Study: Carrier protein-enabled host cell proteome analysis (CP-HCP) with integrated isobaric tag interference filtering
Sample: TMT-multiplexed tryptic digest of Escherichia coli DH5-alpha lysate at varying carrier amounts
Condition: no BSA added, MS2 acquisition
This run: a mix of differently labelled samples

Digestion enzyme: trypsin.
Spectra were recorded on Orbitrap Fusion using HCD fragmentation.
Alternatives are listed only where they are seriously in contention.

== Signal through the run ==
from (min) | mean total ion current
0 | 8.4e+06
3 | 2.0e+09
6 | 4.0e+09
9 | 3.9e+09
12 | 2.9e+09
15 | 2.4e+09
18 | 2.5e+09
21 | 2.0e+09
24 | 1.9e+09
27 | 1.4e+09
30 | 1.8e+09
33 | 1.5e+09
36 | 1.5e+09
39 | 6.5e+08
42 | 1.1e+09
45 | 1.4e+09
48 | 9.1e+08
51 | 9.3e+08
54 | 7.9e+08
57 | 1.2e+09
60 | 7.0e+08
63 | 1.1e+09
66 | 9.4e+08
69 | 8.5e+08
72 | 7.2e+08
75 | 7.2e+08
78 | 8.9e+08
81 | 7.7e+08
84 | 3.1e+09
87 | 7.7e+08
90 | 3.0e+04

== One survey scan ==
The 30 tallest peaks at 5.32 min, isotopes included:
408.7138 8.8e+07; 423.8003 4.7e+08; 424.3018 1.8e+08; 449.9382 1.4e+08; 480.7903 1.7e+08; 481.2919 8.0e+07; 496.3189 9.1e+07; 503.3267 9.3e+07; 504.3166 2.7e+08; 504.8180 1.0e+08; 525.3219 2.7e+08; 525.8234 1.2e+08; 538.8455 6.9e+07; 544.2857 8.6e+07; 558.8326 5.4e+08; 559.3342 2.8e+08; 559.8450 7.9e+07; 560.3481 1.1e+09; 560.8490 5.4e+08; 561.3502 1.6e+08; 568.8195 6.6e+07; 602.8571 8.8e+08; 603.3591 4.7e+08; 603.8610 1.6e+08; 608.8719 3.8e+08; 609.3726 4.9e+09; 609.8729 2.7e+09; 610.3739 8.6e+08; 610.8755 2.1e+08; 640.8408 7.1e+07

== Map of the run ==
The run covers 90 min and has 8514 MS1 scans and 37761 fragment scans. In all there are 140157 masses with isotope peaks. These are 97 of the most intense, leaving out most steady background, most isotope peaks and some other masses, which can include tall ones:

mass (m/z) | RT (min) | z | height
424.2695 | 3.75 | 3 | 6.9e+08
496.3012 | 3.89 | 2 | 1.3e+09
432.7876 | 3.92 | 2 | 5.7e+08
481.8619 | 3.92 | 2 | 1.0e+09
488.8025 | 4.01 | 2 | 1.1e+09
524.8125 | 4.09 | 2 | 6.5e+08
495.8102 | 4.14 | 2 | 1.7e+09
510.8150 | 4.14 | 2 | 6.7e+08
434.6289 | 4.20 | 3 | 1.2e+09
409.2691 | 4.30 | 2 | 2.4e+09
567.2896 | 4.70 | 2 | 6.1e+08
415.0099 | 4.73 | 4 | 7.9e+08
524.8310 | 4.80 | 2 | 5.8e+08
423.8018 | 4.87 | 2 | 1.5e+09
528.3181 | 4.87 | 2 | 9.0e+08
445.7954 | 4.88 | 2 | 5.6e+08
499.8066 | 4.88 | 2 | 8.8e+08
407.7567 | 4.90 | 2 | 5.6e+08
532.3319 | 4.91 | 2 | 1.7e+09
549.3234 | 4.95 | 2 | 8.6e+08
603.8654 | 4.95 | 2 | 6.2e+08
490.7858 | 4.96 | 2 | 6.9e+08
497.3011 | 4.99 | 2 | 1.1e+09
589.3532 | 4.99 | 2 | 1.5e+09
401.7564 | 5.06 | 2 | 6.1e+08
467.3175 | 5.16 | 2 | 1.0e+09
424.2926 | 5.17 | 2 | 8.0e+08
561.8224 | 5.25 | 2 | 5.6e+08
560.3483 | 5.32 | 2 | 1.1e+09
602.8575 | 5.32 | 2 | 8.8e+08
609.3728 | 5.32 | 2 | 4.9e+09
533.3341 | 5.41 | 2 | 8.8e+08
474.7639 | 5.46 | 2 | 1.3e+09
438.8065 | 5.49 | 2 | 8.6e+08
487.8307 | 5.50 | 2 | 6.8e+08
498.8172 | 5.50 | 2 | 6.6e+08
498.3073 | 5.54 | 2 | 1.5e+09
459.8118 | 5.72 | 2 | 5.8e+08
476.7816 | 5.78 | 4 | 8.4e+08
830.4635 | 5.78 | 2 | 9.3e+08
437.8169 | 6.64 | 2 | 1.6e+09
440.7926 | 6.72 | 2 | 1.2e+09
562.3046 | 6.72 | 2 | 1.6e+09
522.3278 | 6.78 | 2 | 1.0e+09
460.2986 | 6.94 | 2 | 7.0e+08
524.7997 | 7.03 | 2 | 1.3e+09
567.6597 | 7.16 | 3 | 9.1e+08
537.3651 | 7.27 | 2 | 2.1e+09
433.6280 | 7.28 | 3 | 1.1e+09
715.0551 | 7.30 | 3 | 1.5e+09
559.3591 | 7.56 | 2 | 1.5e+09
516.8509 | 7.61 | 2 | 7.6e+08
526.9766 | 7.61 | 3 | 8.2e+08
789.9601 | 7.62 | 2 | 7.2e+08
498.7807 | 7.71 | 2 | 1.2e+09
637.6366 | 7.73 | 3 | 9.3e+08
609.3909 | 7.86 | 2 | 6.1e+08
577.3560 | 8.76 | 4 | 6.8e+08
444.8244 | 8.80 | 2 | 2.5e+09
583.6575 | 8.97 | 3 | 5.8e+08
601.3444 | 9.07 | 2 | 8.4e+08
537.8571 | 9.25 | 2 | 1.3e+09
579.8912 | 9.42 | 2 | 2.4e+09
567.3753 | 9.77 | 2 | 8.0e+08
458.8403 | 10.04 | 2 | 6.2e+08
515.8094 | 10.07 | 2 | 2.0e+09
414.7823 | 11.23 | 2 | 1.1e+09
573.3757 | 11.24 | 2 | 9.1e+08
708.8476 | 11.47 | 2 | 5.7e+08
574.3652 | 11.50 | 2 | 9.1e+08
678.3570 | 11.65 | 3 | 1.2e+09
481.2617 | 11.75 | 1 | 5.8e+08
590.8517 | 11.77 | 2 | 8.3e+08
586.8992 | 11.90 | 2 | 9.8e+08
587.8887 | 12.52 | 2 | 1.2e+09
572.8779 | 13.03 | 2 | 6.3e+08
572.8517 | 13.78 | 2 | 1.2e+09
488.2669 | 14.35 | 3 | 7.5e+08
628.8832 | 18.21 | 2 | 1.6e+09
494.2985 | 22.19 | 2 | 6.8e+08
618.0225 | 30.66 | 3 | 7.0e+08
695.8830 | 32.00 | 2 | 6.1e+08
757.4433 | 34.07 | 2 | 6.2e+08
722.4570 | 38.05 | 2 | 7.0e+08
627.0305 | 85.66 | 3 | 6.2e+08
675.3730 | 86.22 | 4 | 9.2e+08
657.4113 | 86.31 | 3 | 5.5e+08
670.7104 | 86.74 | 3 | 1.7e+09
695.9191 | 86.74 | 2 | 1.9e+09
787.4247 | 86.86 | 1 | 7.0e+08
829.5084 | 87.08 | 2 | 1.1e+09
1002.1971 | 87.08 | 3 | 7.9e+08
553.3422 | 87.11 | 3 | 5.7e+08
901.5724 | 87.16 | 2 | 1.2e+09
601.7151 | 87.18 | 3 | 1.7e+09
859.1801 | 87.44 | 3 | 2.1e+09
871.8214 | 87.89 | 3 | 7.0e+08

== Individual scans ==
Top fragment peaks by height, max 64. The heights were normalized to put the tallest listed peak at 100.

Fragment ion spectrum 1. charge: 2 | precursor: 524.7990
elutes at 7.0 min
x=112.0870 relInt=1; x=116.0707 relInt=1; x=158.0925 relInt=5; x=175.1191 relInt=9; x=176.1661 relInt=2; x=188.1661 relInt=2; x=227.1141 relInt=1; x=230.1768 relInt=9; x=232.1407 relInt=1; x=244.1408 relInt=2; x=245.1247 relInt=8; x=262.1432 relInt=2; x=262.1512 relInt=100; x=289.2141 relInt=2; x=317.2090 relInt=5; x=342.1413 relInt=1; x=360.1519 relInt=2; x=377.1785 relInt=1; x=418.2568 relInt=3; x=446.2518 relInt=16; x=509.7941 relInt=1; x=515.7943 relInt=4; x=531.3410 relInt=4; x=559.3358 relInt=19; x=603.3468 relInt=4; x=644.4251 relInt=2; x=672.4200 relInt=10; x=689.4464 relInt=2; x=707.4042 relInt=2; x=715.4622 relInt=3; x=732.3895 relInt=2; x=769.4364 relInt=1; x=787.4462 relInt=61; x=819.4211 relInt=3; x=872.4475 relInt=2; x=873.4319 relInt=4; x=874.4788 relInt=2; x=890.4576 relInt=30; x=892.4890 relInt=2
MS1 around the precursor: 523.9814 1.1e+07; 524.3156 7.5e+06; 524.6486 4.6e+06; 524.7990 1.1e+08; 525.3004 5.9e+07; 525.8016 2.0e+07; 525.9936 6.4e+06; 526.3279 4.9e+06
Putative peptide: [TMT6plex]-SELLDSR [98%]
From: Glutamate decarboxylase beta (gadB, P69911) (or a close relative)
Interpreted peaks:
x=112.0870 relInt=1 assignment=imm R-NH3; x=116.0707 relInt=1 assignment=?; x=158.0925 relInt=5 assignment=y1-NH3; x=175.1191 relInt=9 assignment=y1; x=176.1661 relInt=2 assignment=?; x=188.1661 relInt=2 assignment=?; x=227.1141 relInt=1 assignment=?; x=230.1768 relInt=9 assignment=?; x=232.1407 relInt=1 assignment=?; x=244.1408 relInt=2 assignment=y2-H2O; x=245.1247 relInt=8 assignment=y2-NH3; x=262.1432 relInt=2 assignment=?; x=262.1512 relInt=100 assignment=y2; x=289.2141 relInt=2 assignment=?; x=317.2090 relInt=5 assignment=?; x=342.1413 relInt=1 assignment=?; x=360.1519 relInt=2 assignment=y3-NH3; x=377.1785 relInt=1 assignment=y3; x=418.2568 relInt=3 assignment=a2; x=446.2518 relInt=16 assignment=b2; x=509.7941 relInt=1 assignment=?; x=515.7943 relInt=4 assignment=prec-H2O²⁺; x=531.3410 relInt=4 assignment=a3; x=559.3358 relInt=19 assignment=b3; x=603.3468 relInt=4 assignment=y5; x=644.4251 relInt=2 assignment=a4; x=672.4200 relInt=10 assignment=b4; x=689.4464 relInt=2 assignment=?; x=707.4042 relInt=2 assignment=?; x=715.4622 relInt=3 assignment=?; x=732.3895 relInt=2 assignment=y6; x=769.4364 relInt=1 assignment=b5-H2O; x=787.4462 relInt=61 assignment=b5; x=819.4211 relInt=3 assignment=?; x=872.4475 relInt=2 assignment=?; x=873.4319 relInt=4 assignment=?; x=874.4788 relInt=2 assignment=b6; x=890.4576 relInt=30 assignment=?; x=892.4890 relInt=2 assignment=?

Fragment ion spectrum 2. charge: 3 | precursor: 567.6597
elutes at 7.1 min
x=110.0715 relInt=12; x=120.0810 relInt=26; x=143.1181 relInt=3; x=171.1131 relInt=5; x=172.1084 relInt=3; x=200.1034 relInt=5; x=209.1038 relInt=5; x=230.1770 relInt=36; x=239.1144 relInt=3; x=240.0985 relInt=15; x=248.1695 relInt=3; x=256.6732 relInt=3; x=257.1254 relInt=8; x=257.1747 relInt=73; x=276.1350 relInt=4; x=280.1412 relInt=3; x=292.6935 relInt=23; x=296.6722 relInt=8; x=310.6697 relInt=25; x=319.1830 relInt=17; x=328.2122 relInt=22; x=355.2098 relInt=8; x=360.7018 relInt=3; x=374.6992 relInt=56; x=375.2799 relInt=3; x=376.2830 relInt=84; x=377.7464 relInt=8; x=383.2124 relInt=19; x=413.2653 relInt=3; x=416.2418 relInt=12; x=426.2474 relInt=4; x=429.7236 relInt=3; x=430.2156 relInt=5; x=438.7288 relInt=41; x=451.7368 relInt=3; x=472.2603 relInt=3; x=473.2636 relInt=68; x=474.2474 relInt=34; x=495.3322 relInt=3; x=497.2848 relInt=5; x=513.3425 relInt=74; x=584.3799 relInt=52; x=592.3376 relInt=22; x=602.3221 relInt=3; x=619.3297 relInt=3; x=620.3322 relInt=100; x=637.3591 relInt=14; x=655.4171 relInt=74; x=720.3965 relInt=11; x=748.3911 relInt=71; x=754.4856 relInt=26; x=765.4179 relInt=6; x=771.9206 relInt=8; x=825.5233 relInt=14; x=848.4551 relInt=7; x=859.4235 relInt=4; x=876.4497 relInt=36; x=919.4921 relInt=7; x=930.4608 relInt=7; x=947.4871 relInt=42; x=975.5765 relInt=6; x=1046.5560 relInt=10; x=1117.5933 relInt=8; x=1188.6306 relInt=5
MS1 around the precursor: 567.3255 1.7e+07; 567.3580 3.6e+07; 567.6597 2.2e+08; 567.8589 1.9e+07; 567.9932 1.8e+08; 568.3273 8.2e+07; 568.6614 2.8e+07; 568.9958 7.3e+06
Putative peptide: [TMT6plex]-GEGFQQAVAAHK[TMT6plex] [99%]
From: Ribose import binding protein RbsB (rbsB, P02925)
Interpreted peaks:
x=110.0715 relInt=12 assignment=imm H; x=120.0810 relInt=26 assignment=imm F; x=143.1181 relInt=3 assignment=internal AV-CO; x=171.1131 relInt=5 assignment=internal AV; x=172.1084 relInt=3 assignment=internal QA-CO; x=200.1034 relInt=5 assignment=internal QA; x=209.1038 relInt=5 assignment=internal AH; x=230.1770 relInt=36 assignment=?; x=239.1144 relInt=3 assignment=?; x=240.0985 relInt=15 assignment=?; x=248.1695 relInt=3 assignment=?; x=256.6732 relInt=3 assignment=?; x=257.1254 relInt=8 assignment=internal QQ; x=257.1747 relInt=73 assignment=y2²⁺; x=276.1350 relInt=4 assignment=internal FQ; x=280.1412 relInt=3 assignment=internal AAH; x=292.6935 relInt=23 assignment=y3²⁺; x=296.6722 relInt=8 assignment=?; x=310.6697 relInt=25 assignment=?; x=319.1830 relInt=17 assignment=?; x=328.2122 relInt=22 assignment=y4²⁺; x=355.2098 relInt=8 assignment=?; x=360.7018 relInt=3 assignment=?; x=374.6992 relInt=56 assignment=?; x=375.2799 relInt=3 assignment=?; x=376.2830 relInt=84 assignment=y1; x=377.7464 relInt=8 assignment=y5²⁺; x=383.2124 relInt=19 assignment=?; x=413.2653 relInt=3 assignment=y6²⁺; x=416.2418 relInt=12 assignment=b2; x=426.2474 relInt=4 assignment=?; x=429.7236 relInt=3 assignment=?; x=430.2156 relInt=5 assignment=?; x=438.7288 relInt=41 assignment=?; x=451.7368 relInt=3 assignment=?; x=472.2603 relInt=3 assignment=?; x=473.2636 relInt=68 assignment=b3; x=474.2474 relInt=34 assignment=?; x=495.3322 relInt=3 assignment=y2-H2O; x=497.2848 relInt=5 assignment=?; x=513.3425 relInt=74 assignment=y2; x=584.3799 relInt=52 assignment=y3; x=592.3376 relInt=22 assignment=a4; x=602.3221 relInt=3 assignment=b4-H2O; x=619.3297 relInt=3 assignment=?; x=620.3322 relInt=100 assignment=b4; x=637.3591 relInt=14 assignment=?; x=655.4171 relInt=74 assignment=y4; x=720.3965 relInt=11 assignment=a5; x=748.3911 relInt=71 assignment=b5; x=754.4856 relInt=26 assignment=y5; x=765.4179 relInt=6 assignment=?; x=771.9206 relInt=8 assignment=?; x=825.5233 relInt=14 assignment=y6; x=848.4551 relInt=7 assignment=a6; x=859.4235 relInt=4 assignment=b6-NH3; x=876.4497 relInt=36 assignment=b6; x=919.4921 relInt=7 assignment=a7; x=930.4608 relInt=7 assignment=b7-NH3; x=947.4871 relInt=42 assignment=b7; x=975.5765 relInt=6 assignment=?; x=1046.5560 relInt=10 assignment=b8; x=1117.5933 relInt=8 assignment=b9; x=1188.6306 relInt=5 assignment=b10

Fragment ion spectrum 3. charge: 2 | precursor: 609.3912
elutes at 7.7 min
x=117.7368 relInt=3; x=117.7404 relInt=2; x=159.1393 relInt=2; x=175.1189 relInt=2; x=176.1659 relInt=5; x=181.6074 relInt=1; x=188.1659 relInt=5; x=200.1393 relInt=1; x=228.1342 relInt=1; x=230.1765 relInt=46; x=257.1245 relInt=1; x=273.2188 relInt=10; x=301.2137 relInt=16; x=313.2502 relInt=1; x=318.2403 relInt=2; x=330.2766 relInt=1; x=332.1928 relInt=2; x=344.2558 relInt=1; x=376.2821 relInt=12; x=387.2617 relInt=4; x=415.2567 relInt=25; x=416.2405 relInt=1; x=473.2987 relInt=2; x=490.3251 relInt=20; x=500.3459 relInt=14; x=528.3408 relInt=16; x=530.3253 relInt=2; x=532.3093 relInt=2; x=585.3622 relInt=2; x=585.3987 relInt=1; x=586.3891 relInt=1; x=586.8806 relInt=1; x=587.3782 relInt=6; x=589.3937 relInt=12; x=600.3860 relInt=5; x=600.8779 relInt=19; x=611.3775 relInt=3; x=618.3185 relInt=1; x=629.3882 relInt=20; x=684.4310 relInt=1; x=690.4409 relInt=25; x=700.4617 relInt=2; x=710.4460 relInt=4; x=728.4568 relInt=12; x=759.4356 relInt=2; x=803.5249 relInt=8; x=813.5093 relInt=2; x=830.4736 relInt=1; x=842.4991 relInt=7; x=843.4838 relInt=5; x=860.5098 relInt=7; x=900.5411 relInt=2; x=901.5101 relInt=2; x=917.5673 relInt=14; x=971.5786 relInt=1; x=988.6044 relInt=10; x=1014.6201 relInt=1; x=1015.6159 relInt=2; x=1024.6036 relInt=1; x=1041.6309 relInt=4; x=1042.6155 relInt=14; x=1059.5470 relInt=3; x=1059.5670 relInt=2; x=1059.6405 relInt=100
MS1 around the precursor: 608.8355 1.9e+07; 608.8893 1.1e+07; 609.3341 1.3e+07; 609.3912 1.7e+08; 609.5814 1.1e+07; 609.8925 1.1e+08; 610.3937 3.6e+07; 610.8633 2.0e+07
Putative peptide: [TMT6plex]-ANITVNK[TMT6plex] [99%]
From: Serine hydroxymethyltransferase (glyA, Q8XA55)
Interpreted peaks:
x=117.7368 relInt=3 assignment=?; x=117.7404 relInt=2 assignment=?; x=159.1393 relInt=2 assignment=?; x=175.1189 relInt=2 assignment=?; x=176.1659 relInt=5 assignment=?; x=181.6074 relInt=1 assignment=?; x=188.1659 relInt=5 assignment=?; x=200.1393 relInt=1 assignment=internal NI-CO; x=228.1342 relInt=1 assignment=internal NI; x=230.1765 relInt=46 assignment=?; x=257.1245 relInt=1 assignment=?; x=273.2188 relInt=10 assignment=a1; x=301.2137 relInt=16 assignment=b1; x=313.2502 relInt=1 assignment=?; x=318.2403 relInt=2 assignment=?; x=330.2766 relInt=1 assignment=?; x=332.1928 relInt=2 assignment=?; x=344.2558 relInt=1 assignment=?; x=376.2821 relInt=12 assignment=y1; x=387.2617 relInt=4 assignment=a2; x=415.2567 relInt=25 assignment=b2; x=416.2405 relInt=1 assignment=?; x=473.2987 relInt=2 assignment=y2-NH3; x=490.3251 relInt=20 assignment=y2; x=500.3459 relInt=14 assignment=a3; x=528.3408 relInt=16 assignment=b3; x=530.3253 relInt=2 assignment=?; x=532.3093 relInt=2 assignment=?; x=585.3622 relInt=2 assignment=?; x=585.3987 relInt=1 assignment=?; x=586.3891 relInt=1 assignment=?; x=586.8806 relInt=1 assignment=?; x=587.3782 relInt=6 assignment=?; x=589.3937 relInt=12 assignment=y3; x=600.3860 relInt=5 assignment=prec-H2O²⁺; x=600.8779 relInt=19 assignment=prec-NH3²⁺; x=611.3775 relInt=3 assignment=b4-H2O; x=618.3185 relInt=1 assignment=?; x=629.3882 relInt=20 assignment=b4; x=684.4310 relInt=1 assignment=?; x=690.4409 relInt=25 assignment=y4; x=700.4617 relInt=2 assignment=a5; x=710.4460 relInt=4 assignment=b5-H2O; x=728.4568 relInt=12 assignment=b5; x=759.4356 relInt=2 assignment=?; x=803.5249 relInt=8 assignment=y5; x=813.5093 relInt=2 assignment=?; x=830.4736 relInt=1 assignment=?; x=842.4991 relInt=7 assignment=b6; x=843.4838 relInt=5 assignment=?; x=860.5098 relInt=7 assignment=?; x=900.5411 relInt=2 assignment=y6-NH3; x=901.5101 relInt=2 assignment=?; x=917.5673 relInt=14 assignment=y6; x=971.5786 relInt=1 assignment=?; x=988.6044 relInt=10 assignment=?; x=1014.6201 relInt=1 assignment=?; x=1015.6159 relInt=2 assignment=?; x=1024.6036 relInt=1 assignment=?; x=1041.6309 relInt=4 assignment=?; x=1042.6155 relInt=14 assignment=?; x=1059.5470 relInt=3 assignment=?; x=1059.5670 relInt=2 assignment=?; x=1059.6405 relInt=100 assignment=?

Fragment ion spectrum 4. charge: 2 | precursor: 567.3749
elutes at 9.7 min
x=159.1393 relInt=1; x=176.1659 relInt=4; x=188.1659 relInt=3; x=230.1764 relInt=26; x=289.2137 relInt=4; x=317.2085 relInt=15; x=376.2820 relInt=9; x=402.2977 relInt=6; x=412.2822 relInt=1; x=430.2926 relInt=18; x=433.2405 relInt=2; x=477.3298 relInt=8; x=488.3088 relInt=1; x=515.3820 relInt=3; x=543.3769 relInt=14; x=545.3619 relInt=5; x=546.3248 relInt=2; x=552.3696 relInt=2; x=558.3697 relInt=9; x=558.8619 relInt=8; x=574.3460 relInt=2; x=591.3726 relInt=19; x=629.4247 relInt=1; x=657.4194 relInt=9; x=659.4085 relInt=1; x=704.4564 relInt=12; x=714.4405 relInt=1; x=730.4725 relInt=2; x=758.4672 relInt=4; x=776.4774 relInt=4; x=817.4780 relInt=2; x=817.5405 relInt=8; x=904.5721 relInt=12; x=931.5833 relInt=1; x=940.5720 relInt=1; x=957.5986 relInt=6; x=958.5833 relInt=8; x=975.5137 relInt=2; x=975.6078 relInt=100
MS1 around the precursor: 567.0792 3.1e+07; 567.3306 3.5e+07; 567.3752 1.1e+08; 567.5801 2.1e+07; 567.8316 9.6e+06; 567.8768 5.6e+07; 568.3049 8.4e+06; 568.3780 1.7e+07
Putative peptide: [TMT6plex]-SIGSLAK[TMT6plex] [95%]
From: Penicillin-binding protein 1B (mrcB, P02919)
Interpreted peaks:
x=159.1393 relInt=1 assignment=?; x=176.1659 relInt=4 assignment=?; x=188.1659 relInt=3 assignment=?; x=230.1764 relInt=26 assignment=?; x=289.2137 relInt=4 assignment=a1; x=317.2085 relInt=15 assignment=b1; x=376.2820 relInt=9 assignment=y1; x=402.2977 relInt=6 assignment=a2; x=412.2822 relInt=1 assignment=b2-H2O; x=430.2926 relInt=18 assignment=b2; x=433.2405 relInt=2 assignment=?; x=477.3298 relInt=8 assignment=?; x=488.3088 relInt=1 assignment=?; x=515.3820 relInt=3 assignment=?; x=543.3769 relInt=14 assignment=y3-NH3; x=545.3619 relInt=5 assignment=?; x=546.3248 relInt=2 assignment=?; x=552.3696 relInt=2 assignment=?; x=558.3697 relInt=9 assignment=prec-H2O²⁺; x=558.8619 relInt=8 assignment=prec-NH3²⁺; x=574.3460 relInt=2 assignment=b4; x=591.3726 relInt=19 assignment=?; x=629.4247 relInt=1 assignment=y4-H2O; x=657.4194 relInt=9 assignment=?; x=659.4085 relInt=1 assignment=?; x=704.4564 relInt=12 assignment=y5; x=714.4405 relInt=1 assignment=?; x=730.4725 relInt=2 assignment=a6; x=758.4672 relInt=4 assignment=b6; x=776.4774 relInt=4 assignment=?; x=817.4780 relInt=2 assignment=?; x=817.5405 relInt=8 assignment=y6; x=904.5721 relInt=12 assignment=?; x=931.5833 relInt=1 assignment=?; x=940.5720 relInt=1 assignment=?; x=957.5986 relInt=6 assignment=?; x=958.5833 relInt=8 assignment=?; x=975.5137 relInt=2 assignment=?; x=975.6078 relInt=100 assignment=?

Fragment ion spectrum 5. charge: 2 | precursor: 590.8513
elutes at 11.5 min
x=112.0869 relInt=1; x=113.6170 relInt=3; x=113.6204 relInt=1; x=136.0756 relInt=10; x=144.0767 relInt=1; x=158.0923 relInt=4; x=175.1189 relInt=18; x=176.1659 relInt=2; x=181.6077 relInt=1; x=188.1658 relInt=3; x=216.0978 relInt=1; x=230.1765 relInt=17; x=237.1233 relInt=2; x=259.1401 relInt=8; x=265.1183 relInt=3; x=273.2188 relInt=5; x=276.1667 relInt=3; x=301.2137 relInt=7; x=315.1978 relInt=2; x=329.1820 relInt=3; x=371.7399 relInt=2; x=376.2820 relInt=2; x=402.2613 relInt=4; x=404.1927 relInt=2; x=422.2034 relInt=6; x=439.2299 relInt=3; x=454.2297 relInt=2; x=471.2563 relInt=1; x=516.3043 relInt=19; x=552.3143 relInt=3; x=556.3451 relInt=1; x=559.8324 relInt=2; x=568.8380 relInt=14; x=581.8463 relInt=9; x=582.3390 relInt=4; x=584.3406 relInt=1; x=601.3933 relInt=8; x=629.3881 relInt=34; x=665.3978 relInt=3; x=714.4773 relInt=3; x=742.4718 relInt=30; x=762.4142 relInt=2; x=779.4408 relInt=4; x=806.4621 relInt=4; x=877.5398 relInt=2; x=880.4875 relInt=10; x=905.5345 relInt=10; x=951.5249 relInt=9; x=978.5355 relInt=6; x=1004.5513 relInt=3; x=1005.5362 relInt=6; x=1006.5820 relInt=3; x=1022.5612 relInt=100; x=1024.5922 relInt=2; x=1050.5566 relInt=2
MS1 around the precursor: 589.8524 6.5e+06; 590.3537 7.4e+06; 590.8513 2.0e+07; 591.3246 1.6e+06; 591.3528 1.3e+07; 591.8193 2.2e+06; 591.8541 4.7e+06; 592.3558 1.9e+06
Putative peptide: [TMT6plex]-ATNLLYTR [99%]
From: DNA protection during starvation protein (dps, P0ABT3)
Interpreted peaks:
x=112.0869 relInt=1 assignment=imm R-NH3; x=113.6170 relInt=3 assignment=?; x=113.6204 relInt=1 assignment=?; x=136.0756 relInt=10 assignment=imm Y; x=144.0767 relInt=1 assignment=?; x=158.0923 relInt=4 assignment=y1-NH3; x=175.1189 relInt=18 assignment=y1; x=176.1659 relInt=2 assignment=?; x=181.6077 relInt=1 assignment=?; x=188.1658 relInt=3 assignment=?; x=216.0978 relInt=1 assignment=internal TN; x=230.1765 relInt=17 assignment=?; x=237.1233 relInt=2 assignment=internal YT-CO; x=259.1401 relInt=8 assignment=y2-NH3; x=265.1183 relInt=3 assignment=internal YT; x=273.2188 relInt=5 assignment=?; x=276.1667 relInt=3 assignment=y2; x=301.2137 relInt=7 assignment=?; x=315.1978 relInt=2 assignment=?; x=329.1820 relInt=3 assignment=internal TNL; x=371.7399 relInt=2 assignment=?; x=376.2820 relInt=2 assignment=?; x=402.2613 relInt=4 assignment=?; x=404.1927 relInt=2 assignment=?; x=422.2034 relInt=6 assignment=y3-NH3; x=439.2299 relInt=3 assignment=y3; x=454.2297 relInt=2 assignment=?; x=471.2563 relInt=1 assignment=?; x=516.3043 relInt=19 assignment=b3; x=552.3143 relInt=3 assignment=y4; x=556.3451 relInt=1 assignment=?; x=559.8324 relInt=2 assignment=?; x=568.8380 relInt=14 assignment=?; x=581.8463 relInt=9 assignment=prec-H2O²⁺; x=582.3390 relInt=4 assignment=prec-NH3²⁺; x=584.3406 relInt=1 assignment=?; x=601.3933 relInt=8 assignment=?; x=629.3881 relInt=34 assignment=b4; x=665.3978 relInt=3 assignment=y5; x=714.4773 relInt=3 assignment=?; x=742.4718 relInt=30 assignment=b5; x=762.4142 relInt=2 assignment=y6-NH3; x=779.4408 relInt=4 assignment=y6; x=806.4621 relInt=4 assignment=?; x=877.5398 relInt=2 assignment=a6; x=880.4875 relInt=10 assignment=y7; x=905.5345 relInt=10 assignment=b6; x=951.5249 relInt=9 assignment=?; x=978.5355 relInt=6 assignment=?; x=1004.5513 relInt=3 assignment=?; x=1005.5362 relInt=6 assignment=?; x=1006.5820 relInt=3 assignment=b7; x=1022.5612 relInt=100 assignment=?; x=1024.5922 relInt=2 assignment=?; x=1050.5566 relInt=2 assignment=?

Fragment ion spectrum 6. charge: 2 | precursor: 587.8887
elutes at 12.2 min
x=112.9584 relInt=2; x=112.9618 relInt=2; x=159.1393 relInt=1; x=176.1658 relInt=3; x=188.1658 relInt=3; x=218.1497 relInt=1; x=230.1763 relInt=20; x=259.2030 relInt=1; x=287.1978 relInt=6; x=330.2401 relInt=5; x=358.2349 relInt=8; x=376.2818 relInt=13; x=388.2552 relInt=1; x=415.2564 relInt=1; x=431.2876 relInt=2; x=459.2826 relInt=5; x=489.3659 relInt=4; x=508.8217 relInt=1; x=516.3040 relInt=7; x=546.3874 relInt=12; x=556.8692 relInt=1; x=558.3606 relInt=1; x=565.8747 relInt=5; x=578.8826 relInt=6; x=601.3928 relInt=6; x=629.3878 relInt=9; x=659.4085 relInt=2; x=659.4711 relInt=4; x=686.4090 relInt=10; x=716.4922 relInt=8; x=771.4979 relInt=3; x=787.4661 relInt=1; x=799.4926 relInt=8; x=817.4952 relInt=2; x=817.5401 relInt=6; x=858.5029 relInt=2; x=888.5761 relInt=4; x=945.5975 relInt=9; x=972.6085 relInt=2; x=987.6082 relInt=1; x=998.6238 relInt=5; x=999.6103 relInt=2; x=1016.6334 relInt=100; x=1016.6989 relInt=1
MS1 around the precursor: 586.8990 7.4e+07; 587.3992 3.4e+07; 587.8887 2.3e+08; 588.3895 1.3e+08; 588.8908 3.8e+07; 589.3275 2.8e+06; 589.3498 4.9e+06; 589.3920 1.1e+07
Putative peptide: [TMT6plex]-GATGLGLK[TMT6plex] [99%]
From: Large ribosomal subunit protein bL12 (rplL, P0A7K4)
Interpreted peaks:
x=112.9584 relInt=2 assignment=?; x=112.9618 relInt=2 assignment=?; x=159.1393 relInt=1 assignment=?; x=176.1658 relInt=3 assignment=?; x=188.1658 relInt=3 assignment=?; x=218.1497 relInt=1 assignment=?; x=230.1763 relInt=20 assignment=?; x=259.2030 relInt=1 assignment=a1; x=287.1978 relInt=6 assignment=b1; x=330.2401 relInt=5 assignment=y4²⁺; x=358.2349 relInt=8 assignment=b2; x=376.2818 relInt=13 assignment=y1; x=388.2552 relInt=1 assignment=?; x=415.2564 relInt=1 assignment=?; x=431.2876 relInt=2 assignment=a3; x=459.2826 relInt=5 assignment=b3; x=489.3659 relInt=4 assignment=y2; x=508.8217 relInt=1 assignment=?; x=516.3040 relInt=7 assignment=b4; x=546.3874 relInt=12 assignment=y3; x=556.8692 relInt=1 assignment=?; x=558.3606 relInt=1 assignment=?; x=565.8747 relInt=5 assignment=?; x=578.8826 relInt=6 assignment=prec-H2O²⁺; x=601.3928 relInt=6 assignment=a5; x=629.3878 relInt=9 assignment=b5; x=659.4085 relInt=2 assignment=?; x=659.4711 relInt=4 assignment=y4; x=686.4090 relInt=10 assignment=b6; x=716.4922 relInt=8 assignment=y5; x=771.4979 relInt=3 assignment=a7; x=787.4661 relInt=1 assignment=?; x=799.4926 relInt=8 assignment=b7; x=817.4952 relInt=2 assignment=?; x=817.5401 relInt=6 assignment=y6; x=858.5029 relInt=2 assignment=?; x=888.5761 relInt=4 assignment=y7; x=945.5975 relInt=9 assignment=?; x=972.6085 relInt=2 assignment=?; x=987.6082 relInt=1 assignment=?; x=998.6238 relInt=5 assignment=?; x=999.6103 relInt=2 assignment=?; x=1016.6334 relInt=100 assignment=?; x=1016.6989 relInt=1 assignment=?

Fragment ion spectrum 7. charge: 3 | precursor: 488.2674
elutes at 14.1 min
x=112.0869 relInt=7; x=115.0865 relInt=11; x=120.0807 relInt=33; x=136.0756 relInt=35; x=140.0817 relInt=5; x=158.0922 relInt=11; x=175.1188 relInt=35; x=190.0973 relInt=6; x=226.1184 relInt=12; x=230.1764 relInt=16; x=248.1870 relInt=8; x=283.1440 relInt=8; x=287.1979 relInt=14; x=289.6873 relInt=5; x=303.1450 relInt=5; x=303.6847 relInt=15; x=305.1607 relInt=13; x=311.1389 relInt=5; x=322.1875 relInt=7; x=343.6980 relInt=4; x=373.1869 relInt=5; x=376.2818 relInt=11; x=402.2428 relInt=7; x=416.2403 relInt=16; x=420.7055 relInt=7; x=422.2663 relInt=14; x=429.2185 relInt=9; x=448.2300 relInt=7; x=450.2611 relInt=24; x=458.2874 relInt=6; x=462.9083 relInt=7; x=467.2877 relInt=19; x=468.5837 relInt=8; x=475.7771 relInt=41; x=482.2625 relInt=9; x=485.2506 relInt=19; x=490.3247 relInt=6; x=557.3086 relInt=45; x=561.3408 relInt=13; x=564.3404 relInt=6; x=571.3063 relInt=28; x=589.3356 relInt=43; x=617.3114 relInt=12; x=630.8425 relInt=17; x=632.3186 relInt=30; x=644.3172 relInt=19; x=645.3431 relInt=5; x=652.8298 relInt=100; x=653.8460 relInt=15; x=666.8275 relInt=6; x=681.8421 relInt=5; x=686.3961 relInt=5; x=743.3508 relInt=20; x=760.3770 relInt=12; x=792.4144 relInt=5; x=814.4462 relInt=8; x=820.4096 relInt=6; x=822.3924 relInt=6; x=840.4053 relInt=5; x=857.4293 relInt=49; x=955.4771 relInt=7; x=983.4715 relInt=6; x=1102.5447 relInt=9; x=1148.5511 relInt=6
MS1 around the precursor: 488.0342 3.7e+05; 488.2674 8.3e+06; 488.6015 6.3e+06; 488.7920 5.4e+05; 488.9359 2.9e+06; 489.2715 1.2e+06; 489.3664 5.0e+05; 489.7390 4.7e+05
Putative peptide: [TMT6plex]-GYRPQFYFR [99%]
From: Elongation factor Tu (tufA, P0A6N3)
Interpreted peaks:
x=112.0869 relInt=7 assignment=imm R-NH3; x=115.0865 relInt=11 assignment=?; x=120.0807 relInt=33 assignment=imm F; x=136.0756 relInt=35 assignment=imm Y; x=140.0817 relInt=5 assignment=?; x=158.0922 relInt=11 assignment=y1-NH3; x=175.1188 relInt=35 assignment=y1; x=190.0973 relInt=6 assignment=?; x=226.1184 relInt=12 assignment=internal PQ; x=230.1764 relInt=16 assignment=?; x=248.1870 relInt=8 assignment=?; x=283.1440 relInt=8 assignment=internal FY-CO; x=287.1979 relInt=14 assignment=?; x=289.6873 relInt=5 assignment=?; x=303.1450 relInt=5 assignment=?; x=303.6847 relInt=15 assignment=b3²⁺; x=305.1607 relInt=13 assignment=y2-NH3; x=311.1389 relInt=5 assignment=internal FY; x=322.1875 relInt=7 assignment=y2; x=343.6980 relInt=4 assignment=b4-NH3²⁺; x=373.1869 relInt=5 assignment=internal PQF; x=376.2818 relInt=11 assignment=?; x=402.2428 relInt=7 assignment=?; x=416.2403 relInt=16 assignment=b5²⁺; x=420.7055 relInt=7 assignment=y6-NH3²⁺; x=422.2663 relInt=14 assignment=?; x=429.2185 relInt=9 assignment=y6²⁺; x=448.2300 relInt=7 assignment=?; x=450.2611 relInt=24 assignment=?; x=458.2874 relInt=6 assignment=?; x=462.9083 relInt=7 assignment=?; x=467.2877 relInt=19 assignment=?; x=468.5837 relInt=8 assignment=?; x=475.7771 relInt=41 assignment=?; x=482.2625 relInt=9 assignment=prec-H2O³⁺; x=485.2506 relInt=19 assignment=y3; x=490.3247 relInt=6 assignment=?; x=557.3086 relInt=45 assignment=?; x=561.3408 relInt=13 assignment=?; x=564.3404 relInt=6 assignment=?; x=571.3063 relInt=28 assignment=b7²⁺; x=589.3356 relInt=43 assignment=b3-NH3; x=617.3114 relInt=12 assignment=?; x=630.8425 relInt=17 assignment=?; x=632.3186 relInt=30 assignment=y4; x=644.3172 relInt=19 assignment=?; x=645.3431 relInt=5 assignment=?; x=652.8298 relInt=100 assignment=?; x=653.8460 relInt=15 assignment=?; x=666.8275 relInt=6 assignment=?; x=681.8421 relInt=5 assignment=?; x=686.3961 relInt=5 assignment=?; x=743.3508 relInt=20 assignment=y5-NH3; x=760.3770 relInt=12 assignment=y5; x=792.4144 relInt=5 assignment=?; x=814.4462 relInt=8 assignment=b5-NH3; x=820.4096 relInt=6 assignment=?; x=822.3924 relInt=6 assignment=?; x=840.4053 relInt=5 assignment=y6-NH3; x=857.4293 relInt=49 assignment=y6; x=955.4771 relInt=7 assignment=?; x=983.4715 relInt=6 assignment=?; x=1102.5447 relInt=9 assignment=?; x=1148.5511 relInt=6 assignment=?

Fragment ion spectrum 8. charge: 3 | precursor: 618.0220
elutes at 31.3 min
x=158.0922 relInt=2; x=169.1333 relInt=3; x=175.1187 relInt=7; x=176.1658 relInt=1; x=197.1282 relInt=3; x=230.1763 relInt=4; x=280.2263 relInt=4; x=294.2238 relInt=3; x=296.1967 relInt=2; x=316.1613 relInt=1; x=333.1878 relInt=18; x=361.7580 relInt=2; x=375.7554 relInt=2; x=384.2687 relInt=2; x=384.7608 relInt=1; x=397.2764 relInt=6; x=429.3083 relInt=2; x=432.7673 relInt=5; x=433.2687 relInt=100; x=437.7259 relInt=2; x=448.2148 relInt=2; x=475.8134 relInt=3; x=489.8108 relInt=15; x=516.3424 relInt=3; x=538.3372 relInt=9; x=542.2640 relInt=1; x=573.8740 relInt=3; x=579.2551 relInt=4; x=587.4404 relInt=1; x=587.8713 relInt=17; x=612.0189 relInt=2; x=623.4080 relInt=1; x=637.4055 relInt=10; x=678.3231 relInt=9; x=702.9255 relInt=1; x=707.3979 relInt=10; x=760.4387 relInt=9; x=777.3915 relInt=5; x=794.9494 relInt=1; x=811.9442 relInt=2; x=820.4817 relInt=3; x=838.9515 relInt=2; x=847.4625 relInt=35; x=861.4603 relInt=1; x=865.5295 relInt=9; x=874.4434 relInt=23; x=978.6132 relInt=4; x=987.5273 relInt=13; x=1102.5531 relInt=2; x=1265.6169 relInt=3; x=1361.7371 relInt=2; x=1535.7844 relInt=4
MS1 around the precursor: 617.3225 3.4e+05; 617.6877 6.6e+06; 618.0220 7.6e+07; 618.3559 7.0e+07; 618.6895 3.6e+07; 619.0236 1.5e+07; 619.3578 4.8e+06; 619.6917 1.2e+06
Putative peptide: [TMT6plex]-K[TMT6plex]YDIPVVMDSAR [99%]
From: Tryptophanase (tnaA, P0A853)
Interpreted peaks:
x=158.0922 relInt=2 assignment=y1-NH3; x=169.1333 relInt=3 assignment=internal PV-CO; x=175.1187 relInt=7 assignment=y1; x=176.1658 relInt=1 assignment=?; x=197.1282 relInt=3 assignment=internal PV; x=230.1763 relInt=4 assignment=?; x=280.2263 relInt=4 assignment=?; x=294.2238 relInt=3 assignment=?; x=296.1967 relInt=2 assignment=internal PVV; x=316.1613 relInt=1 assignment=y3-NH3; x=333.1878 relInt=18 assignment=y3; x=361.7580 relInt=2 assignment=?; x=375.7554 relInt=2 assignment=b2²⁺; x=384.2687 relInt=2 assignment=?; x=384.7608 relInt=1 assignment=?; x=397.2764 relInt=6 assignment=?; x=429.3083 relInt=2 assignment=?; x=432.7673 relInt=5 assignment=?; x=433.2687 relInt=100 assignment=b3²⁺; x=437.7259 relInt=2 assignment=y8²⁺; x=448.2148 relInt=2 assignment=y4; x=475.8134 relInt=3 assignment=?; x=489.8108 relInt=15 assignment=b4²⁺; x=516.3424 relInt=3 assignment=?; x=538.3372 relInt=9 assignment=b5²⁺; x=542.2640 relInt=1 assignment=internal PVVMD; x=573.8740 relInt=3 assignment=?; x=579.2551 relInt=4 assignment=y5; x=587.4404 relInt=1 assignment=?; x=587.8713 relInt=17 assignment=b6²⁺; x=612.0189 relInt=2 assignment=prec-H2O³⁺; x=623.4080 relInt=1 assignment=?; x=637.4055 relInt=10 assignment=b7²⁺; x=678.3231 relInt=9 assignment=y6; x=702.9255 relInt=1 assignment=b8²⁺; x=707.3979 relInt=10 assignment=?; x=760.4387 relInt=9 assignment=b9²⁺; x=777.3915 relInt=5 assignment=y7; x=794.9494 relInt=1 assignment=b10-H2O²⁺; x=811.9442 relInt=2 assignment=?; x=820.4817 relInt=3 assignment=?; x=838.9515 relInt=2 assignment=?; x=847.4625 relInt=35 assignment=?; x=861.4603 relInt=1 assignment=?; x=865.5295 relInt=9 assignment=b3; x=874.4434 relInt=23 assignment=y8; x=978.6132 relInt=4 assignment=b4; x=987.5273 relInt=13 assignment=y9; x=1102.5531 relInt=2 assignment=y10; x=1265.6169 relInt=3 assignment=y11; x=1361.7371 relInt=2 assignment=?; x=1535.7844 relInt=4 assignment=?

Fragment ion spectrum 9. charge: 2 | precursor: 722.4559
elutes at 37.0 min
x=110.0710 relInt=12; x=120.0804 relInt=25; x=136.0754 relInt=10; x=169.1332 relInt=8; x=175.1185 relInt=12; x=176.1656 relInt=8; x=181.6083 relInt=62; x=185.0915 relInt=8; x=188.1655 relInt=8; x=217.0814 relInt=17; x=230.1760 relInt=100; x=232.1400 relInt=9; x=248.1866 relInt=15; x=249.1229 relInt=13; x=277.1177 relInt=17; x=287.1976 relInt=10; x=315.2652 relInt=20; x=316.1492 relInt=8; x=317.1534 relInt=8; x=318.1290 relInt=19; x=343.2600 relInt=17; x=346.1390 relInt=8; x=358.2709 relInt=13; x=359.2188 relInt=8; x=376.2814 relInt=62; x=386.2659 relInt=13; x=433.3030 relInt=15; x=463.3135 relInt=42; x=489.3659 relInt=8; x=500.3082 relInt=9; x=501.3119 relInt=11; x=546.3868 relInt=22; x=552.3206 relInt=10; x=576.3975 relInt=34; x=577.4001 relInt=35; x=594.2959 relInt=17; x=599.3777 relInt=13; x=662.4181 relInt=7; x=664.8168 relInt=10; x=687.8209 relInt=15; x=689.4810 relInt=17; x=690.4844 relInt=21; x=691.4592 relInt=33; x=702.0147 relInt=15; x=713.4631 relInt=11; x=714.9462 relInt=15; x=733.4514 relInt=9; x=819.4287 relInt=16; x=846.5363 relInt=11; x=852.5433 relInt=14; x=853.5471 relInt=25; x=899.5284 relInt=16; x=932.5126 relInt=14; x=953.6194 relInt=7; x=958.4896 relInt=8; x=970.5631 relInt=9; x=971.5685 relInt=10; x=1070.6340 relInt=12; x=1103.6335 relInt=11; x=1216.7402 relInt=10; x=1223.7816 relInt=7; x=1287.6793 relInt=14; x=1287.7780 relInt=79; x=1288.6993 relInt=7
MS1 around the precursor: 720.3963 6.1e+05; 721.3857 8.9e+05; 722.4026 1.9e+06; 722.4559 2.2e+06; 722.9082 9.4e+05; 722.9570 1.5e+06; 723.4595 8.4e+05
Putative peptide: [TMT6plex]-GVNVLADAVK[TMT6plex] [55%]
From: Chaperonin GroEL (groEL, P0A6F7), if the peptide is right
Interpreted peaks:
x=110.0710 relInt=12 assignment=?; x=120.0804 relInt=25 assignment=?; x=136.0754 relInt=10 assignment=?; x=169.1332 relInt=8 assignment=?; x=175.1185 relInt=12 assignment=?; x=176.1656 relInt=8 assignment=?; x=181.6083 relInt=62 assignment=?; x=185.0915 relInt=8 assignment=?; x=188.1655 relInt=8 assignment=?; x=217.0814 relInt=17 assignment=?; x=230.1760 relInt=100 assignment=?; x=232.1400 relInt=9 assignment=?; x=248.1866 relInt=15 assignment=?; x=249.1229 relInt=13 assignment=?; x=277.1177 relInt=17 assignment=?; x=287.1976 relInt=10 assignment=b1; x=315.2652 relInt=20 assignment=?; x=316.1492 relInt=8 assignment=?; x=317.1534 relInt=8 assignment=?; x=318.1290 relInt=19 assignment=?; x=343.2600 relInt=17 assignment=?; x=346.1390 relInt=8 assignment=?; x=358.2709 relInt=13 assignment=a2; x=359.2188 relInt=8 assignment=?; x=376.2814 relInt=62 assignment=y1; x=386.2659 relInt=13 assignment=b2; x=433.3030 relInt=15 assignment=?; x=463.3135 relInt=42 assignment=?; x=489.3659 relInt=8 assignment=?; x=500.3082 relInt=9 assignment=b3; x=501.3119 relInt=11 assignment=?; x=546.3868 relInt=22 assignment=y3; x=552.3206 relInt=10 assignment=?; x=576.3975 relInt=34 assignment=?; x=577.4001 relInt=35 assignment=?; x=594.2959 relInt=17 assignment=?; x=599.3777 relInt=13 assignment=b4; x=662.4181 relInt=7 assignment=?; x=664.8168 relInt=10 assignment=?; x=687.8209 relInt=15 assignment=?; x=689.4810 relInt=17 assignment=?; x=690.4844 relInt=21 assignment=?; x=691.4592 relInt=33 assignment=?; x=702.0147 relInt=15 assignment=?; x=713.4631 relInt=11 assignment=?; x=714.9462 relInt=15 assignment=?; x=733.4514 relInt=9 assignment=?; x=819.4287 relInt=16 assignment=?; x=846.5363 relInt=11 assignment=?; x=852.5433 relInt=14 assignment=?; x=853.5471 relInt=25 assignment=?; x=899.5284 relInt=16 assignment=?; x=932.5126 relInt=14 assignment=?; x=953.6194 relInt=7 assignment=?; x=958.4896 relInt=8 assignment=?; x=970.5631 relInt=9 assignment=?; x=971.5685 relInt=10 assignment=?; x=1070.6340 relInt=12 assignment=?; x=1103.6335 relInt=11 assignment=?; x=1216.7402 relInt=10 assignment=?; x=1223.7816 relInt=7 assignment=?; x=1287.6793 relInt=14 assignment=?; x=1287.7780 relInt=79 assignment=?; x=1288.6993 relInt=7 assignment=?

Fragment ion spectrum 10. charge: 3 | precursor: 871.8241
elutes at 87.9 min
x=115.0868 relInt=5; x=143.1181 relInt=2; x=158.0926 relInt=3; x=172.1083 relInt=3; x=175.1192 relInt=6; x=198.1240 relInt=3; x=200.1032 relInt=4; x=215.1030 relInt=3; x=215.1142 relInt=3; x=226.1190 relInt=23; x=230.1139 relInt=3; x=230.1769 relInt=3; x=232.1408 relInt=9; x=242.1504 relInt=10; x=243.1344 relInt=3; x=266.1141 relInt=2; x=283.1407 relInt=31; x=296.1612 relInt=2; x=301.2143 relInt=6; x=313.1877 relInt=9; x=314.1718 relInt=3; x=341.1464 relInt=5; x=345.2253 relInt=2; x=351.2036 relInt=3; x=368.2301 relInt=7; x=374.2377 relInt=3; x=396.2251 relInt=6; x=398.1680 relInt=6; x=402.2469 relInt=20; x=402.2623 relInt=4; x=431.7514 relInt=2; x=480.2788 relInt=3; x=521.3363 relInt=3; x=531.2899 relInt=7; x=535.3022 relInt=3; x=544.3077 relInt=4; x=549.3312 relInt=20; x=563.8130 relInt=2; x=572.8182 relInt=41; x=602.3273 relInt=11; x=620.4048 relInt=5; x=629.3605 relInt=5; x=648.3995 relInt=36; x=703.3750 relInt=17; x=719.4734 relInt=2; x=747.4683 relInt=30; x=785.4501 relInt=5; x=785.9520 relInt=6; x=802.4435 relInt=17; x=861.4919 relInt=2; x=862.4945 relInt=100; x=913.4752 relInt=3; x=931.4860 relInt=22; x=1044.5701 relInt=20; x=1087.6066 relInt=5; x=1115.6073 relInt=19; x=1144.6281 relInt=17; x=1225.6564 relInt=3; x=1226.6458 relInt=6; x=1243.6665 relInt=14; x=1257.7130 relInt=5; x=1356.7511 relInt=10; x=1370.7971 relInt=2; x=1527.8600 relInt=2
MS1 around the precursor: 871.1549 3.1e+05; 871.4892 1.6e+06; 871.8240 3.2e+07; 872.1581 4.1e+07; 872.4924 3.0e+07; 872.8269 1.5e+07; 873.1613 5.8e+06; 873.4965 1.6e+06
Putative peptide: [TMT6plex]-ATFVVDPQGIIQAIEVTAEGIGR [99%]
From: Alkyl hydroperoxide reductase C (ahpC, P0AE10)
Interpreted peaks:
x=115.0868 relInt=5 assignment=?; x=143.1181 relInt=2 assignment=?; x=158.0926 relInt=3 assignment=y1-NH3; x=172.1083 relInt=3 assignment=internal QA-CO; x=175.1192 relInt=6 assignment=y1; x=198.1240 relInt=3 assignment=internal PQ-CO; x=200.1032 relInt=4 assignment=internal QA; x=215.1030 relInt=3 assignment=internal VD; x=215.1142 relInt=3 assignment=y2-NH3; x=226.1190 relInt=23 assignment=internal PQ; x=230.1139 relInt=3 assignment=?; x=230.1769 relInt=3 assignment=?; x=232.1408 relInt=9 assignment=y2; x=242.1504 relInt=10 assignment=internal IQ; x=243.1344 relInt=3 assignment=internal IE; x=266.1141 relInt=2 assignment=?; x=283.1407 relInt=31 assignment=internal PQG; x=296.1612 relInt=2 assignment=?; x=301.2143 relInt=6 assignment=?; x=313.1877 relInt=9 assignment=internal IQA; x=314.1718 relInt=3 assignment=internal VVD; x=341.1464 relInt=5 assignment=internal DPQ; x=345.2253 relInt=2 assignment=y3; x=351.2036 relInt=3 assignment=?; x=368.2301 relInt=7 assignment=?; x=374.2377 relInt=3 assignment=?; x=396.2251 relInt=6 assignment=internal PQGI; x=398.1680 relInt=6 assignment=internal DPQG; x=402.2469 relInt=20 assignment=y4; x=402.2623 relInt=4 assignment=?; x=431.7514 relInt=2 assignment=?; x=480.2788 relInt=3 assignment=?; x=521.3363 relInt=3 assignment=?; x=531.2899 relInt=7 assignment=y5; x=535.3022 relInt=3 assignment=?; x=544.3077 relInt=4 assignment=?; x=549.3312 relInt=20 assignment=?; x=563.8130 relInt=2 assignment=?; x=572.8182 relInt=41 assignment=?; x=602.3273 relInt=11 assignment=y6; x=620.4048 relInt=5 assignment=?; x=629.3605 relInt=5 assignment=?; x=648.3995 relInt=36 assignment=b4; x=703.3750 relInt=17 assignment=y7; x=719.4734 relInt=2 assignment=?; x=747.4683 relInt=30 assignment=b5; x=785.4501 relInt=5 assignment=?; x=785.9520 relInt=6 assignment=?; x=802.4435 relInt=17 assignment=y8; x=861.4919 relInt=2 assignment=?; x=862.4945 relInt=100 assignment=b6; x=913.4752 relInt=3 assignment=y9-H2O; x=931.4860 relInt=22 assignment=y9; x=1044.5701 relInt=20 assignment=y10; x=1087.6066 relInt=5 assignment=b8; x=1115.6073 relInt=19 assignment=y11; x=1144.6281 relInt=17 assignment=b9; x=1225.6564 relInt=3 assignment=y12-H2O; x=1226.6458 relInt=6 assignment=y12-NH3; x=1243.6665 relInt=14 assignment=y12; x=1257.7130 relInt=5 assignment=b10; x=1356.7511 relInt=10 assignment=y13; x=1370.7971 relInt=2 assignment=b11; x=1527.8600 relInt=2 assignment=?

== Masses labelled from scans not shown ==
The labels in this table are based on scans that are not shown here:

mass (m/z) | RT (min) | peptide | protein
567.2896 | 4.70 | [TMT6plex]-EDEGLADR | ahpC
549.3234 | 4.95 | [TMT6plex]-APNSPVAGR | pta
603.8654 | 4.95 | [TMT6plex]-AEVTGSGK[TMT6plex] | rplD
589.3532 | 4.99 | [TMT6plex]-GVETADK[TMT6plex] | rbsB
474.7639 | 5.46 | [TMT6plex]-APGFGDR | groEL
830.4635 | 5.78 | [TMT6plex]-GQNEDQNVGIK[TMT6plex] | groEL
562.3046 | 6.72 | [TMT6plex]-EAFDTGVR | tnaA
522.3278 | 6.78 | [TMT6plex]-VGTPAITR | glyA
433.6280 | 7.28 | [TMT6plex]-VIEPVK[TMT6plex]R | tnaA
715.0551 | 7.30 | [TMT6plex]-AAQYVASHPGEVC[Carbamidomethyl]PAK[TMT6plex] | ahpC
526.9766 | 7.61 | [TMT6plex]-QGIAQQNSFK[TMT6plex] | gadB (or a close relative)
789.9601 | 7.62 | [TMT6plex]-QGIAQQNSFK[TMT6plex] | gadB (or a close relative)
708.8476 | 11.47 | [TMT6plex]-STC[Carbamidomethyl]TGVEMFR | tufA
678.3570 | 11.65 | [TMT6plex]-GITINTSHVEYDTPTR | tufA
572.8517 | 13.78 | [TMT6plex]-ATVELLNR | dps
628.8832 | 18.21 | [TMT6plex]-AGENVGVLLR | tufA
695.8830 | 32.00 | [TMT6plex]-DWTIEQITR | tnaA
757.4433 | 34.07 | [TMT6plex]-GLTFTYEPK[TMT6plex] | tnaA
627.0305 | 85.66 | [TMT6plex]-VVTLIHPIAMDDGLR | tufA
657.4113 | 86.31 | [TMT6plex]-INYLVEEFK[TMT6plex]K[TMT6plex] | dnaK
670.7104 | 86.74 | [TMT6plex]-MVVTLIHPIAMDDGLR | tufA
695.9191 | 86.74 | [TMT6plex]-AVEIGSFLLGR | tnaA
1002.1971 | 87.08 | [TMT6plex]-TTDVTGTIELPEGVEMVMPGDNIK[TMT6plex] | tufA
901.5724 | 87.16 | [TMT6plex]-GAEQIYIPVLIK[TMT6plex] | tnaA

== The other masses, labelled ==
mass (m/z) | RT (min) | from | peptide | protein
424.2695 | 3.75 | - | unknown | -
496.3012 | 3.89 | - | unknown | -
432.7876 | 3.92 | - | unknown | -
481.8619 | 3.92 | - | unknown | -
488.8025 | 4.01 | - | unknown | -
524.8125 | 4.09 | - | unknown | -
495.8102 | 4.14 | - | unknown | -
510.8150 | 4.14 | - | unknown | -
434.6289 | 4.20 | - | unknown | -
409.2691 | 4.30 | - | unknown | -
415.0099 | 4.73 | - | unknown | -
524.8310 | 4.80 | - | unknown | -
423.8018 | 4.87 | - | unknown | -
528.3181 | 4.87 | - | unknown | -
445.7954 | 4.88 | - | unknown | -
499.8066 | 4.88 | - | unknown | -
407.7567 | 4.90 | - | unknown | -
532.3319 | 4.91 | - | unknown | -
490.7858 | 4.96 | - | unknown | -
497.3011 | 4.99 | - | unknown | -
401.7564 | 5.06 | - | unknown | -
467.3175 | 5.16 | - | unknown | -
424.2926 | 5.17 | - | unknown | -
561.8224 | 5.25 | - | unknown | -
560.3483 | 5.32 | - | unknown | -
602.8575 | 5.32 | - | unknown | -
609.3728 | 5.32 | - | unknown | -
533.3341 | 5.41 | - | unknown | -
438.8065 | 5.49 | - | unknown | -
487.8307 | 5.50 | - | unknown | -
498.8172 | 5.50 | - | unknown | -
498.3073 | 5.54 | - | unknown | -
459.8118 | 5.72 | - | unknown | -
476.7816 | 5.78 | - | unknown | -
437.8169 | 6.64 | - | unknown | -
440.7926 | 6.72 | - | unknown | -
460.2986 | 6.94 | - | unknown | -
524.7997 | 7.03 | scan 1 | [TMT6plex]-SELLDSR | gadB (or a close relative)
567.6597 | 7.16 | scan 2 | [TMT6plex]-GEGFQQAVAAHK[TMT6plex] | rbsB
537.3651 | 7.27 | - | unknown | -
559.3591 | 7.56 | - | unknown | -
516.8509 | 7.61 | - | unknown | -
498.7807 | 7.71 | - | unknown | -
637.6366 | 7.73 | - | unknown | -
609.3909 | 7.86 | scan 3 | [TMT6plex]-ANITVNK[TMT6plex] | glyA
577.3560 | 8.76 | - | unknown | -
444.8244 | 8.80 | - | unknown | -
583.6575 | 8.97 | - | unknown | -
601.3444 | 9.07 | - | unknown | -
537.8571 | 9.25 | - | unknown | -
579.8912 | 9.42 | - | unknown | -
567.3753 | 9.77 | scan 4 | [TMT6plex]-SIGSLAK[TMT6plex] | mrcB
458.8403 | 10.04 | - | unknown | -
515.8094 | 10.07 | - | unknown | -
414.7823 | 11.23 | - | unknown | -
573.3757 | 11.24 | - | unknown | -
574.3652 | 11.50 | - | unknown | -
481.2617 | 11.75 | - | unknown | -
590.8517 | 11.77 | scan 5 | [TMT6plex]-ATNLLYTR | dps
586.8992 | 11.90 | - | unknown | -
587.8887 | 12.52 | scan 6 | [TMT6plex]-GATGLGLK[TMT6plex] | rplL
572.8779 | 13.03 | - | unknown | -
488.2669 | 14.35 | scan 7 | [TMT6plex]-GYRPQFYFR | tufA
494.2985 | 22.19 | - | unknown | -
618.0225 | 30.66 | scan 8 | [TMT6plex]-K[TMT6plex]YDIPVVMDSAR | tnaA
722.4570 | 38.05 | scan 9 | [TMT6plex]-GVNVLADAVK[TMT6plex] (uncertain) | groEL, if the peptide is right
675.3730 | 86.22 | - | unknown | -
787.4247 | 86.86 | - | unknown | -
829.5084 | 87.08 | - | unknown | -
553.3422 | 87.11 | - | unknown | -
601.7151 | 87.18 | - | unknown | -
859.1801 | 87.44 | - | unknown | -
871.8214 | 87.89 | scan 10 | [TMT6plex]-ATFVVDPQGIIQAIEVTAEGIGR | ahpC

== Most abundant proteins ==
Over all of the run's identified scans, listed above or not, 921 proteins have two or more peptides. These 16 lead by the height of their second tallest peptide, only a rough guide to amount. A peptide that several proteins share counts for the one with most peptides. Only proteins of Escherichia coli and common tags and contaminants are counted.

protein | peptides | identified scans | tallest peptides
Tryptophanase (tnaA, P0A853) | 99 | 212 | 1.9e+09 1.6e+09 1.2e+09
Elongation factor Tu (tufA, P0A6N3) | 80 | 153 | 1.7e+09 1.6e+09 1.2e+09
Chaperonin GroEL (groEL, P0A6F7) | 93 | 238 | 1.3e+09 9.3e+08 7.0e+08
Ribose import binding protein RbsB (rbsB, P02925) | 56 | 113 | 1.5e+09 9.1e+08 4.6e+08
DNA protection during starvation protein (dps, P0ABT3) | 22 | 41 | 1.2e+09 8.3e+08 5.6e+08
Glutamate decarboxylase beta (gadB, P69911) | 93 | 229 | 1.3e+09 8.2e+08 5.1e+08
Alkyl hydroperoxide reductase C (ahpC, P0AE10) | 46 | 87 | 1.5e+09 7.0e+08 6.1e+08
Serine hydroxymethyltransferase (glyA, Q8XA55) | 41 | 51 | 1.0e+09 6.1e+08 4.0e+08
Large ribosomal subunit protein bL12 (rplL, P0A7K4) | 12 | 33 | 1.2e+09 5.2e+08 3.5e+08
Formate acetyltransferase 1 (pflB, P09373) | 82 | 162 | 6.3e+08 4.3e+08 2.6e+08
UPF0337 protein YjbJ (yjbJ, P68207) | 13 | 29 | 5.1e+08 4.3e+08 5.2e+07
Glycerol kinase (glpK, P0A6F4) | 87 | 163 | 5.0e+08 4.0e+08 3.9e+08
Trypsin (P00761, Sus scrofa), a common contaminant | 10 | 26 | 4.7e+08 4.0e+08 1.4e+08
Chaperone protein DnaK (dnaK, P0A6Z0) | 98 | 187 | 5.5e+08 3.3e+08 2.9e+08
NAD(P)H dehydrogenase (quinone) (wrbA, P0A8G6) | 17 | 46 | 4.0e+08 3.1e+08 1.7e+08
Large ribosomal subunit protein uL4 (rplD, P60725) | 13 | 18 | 6.2e+08 2.9e+08 1.6e+08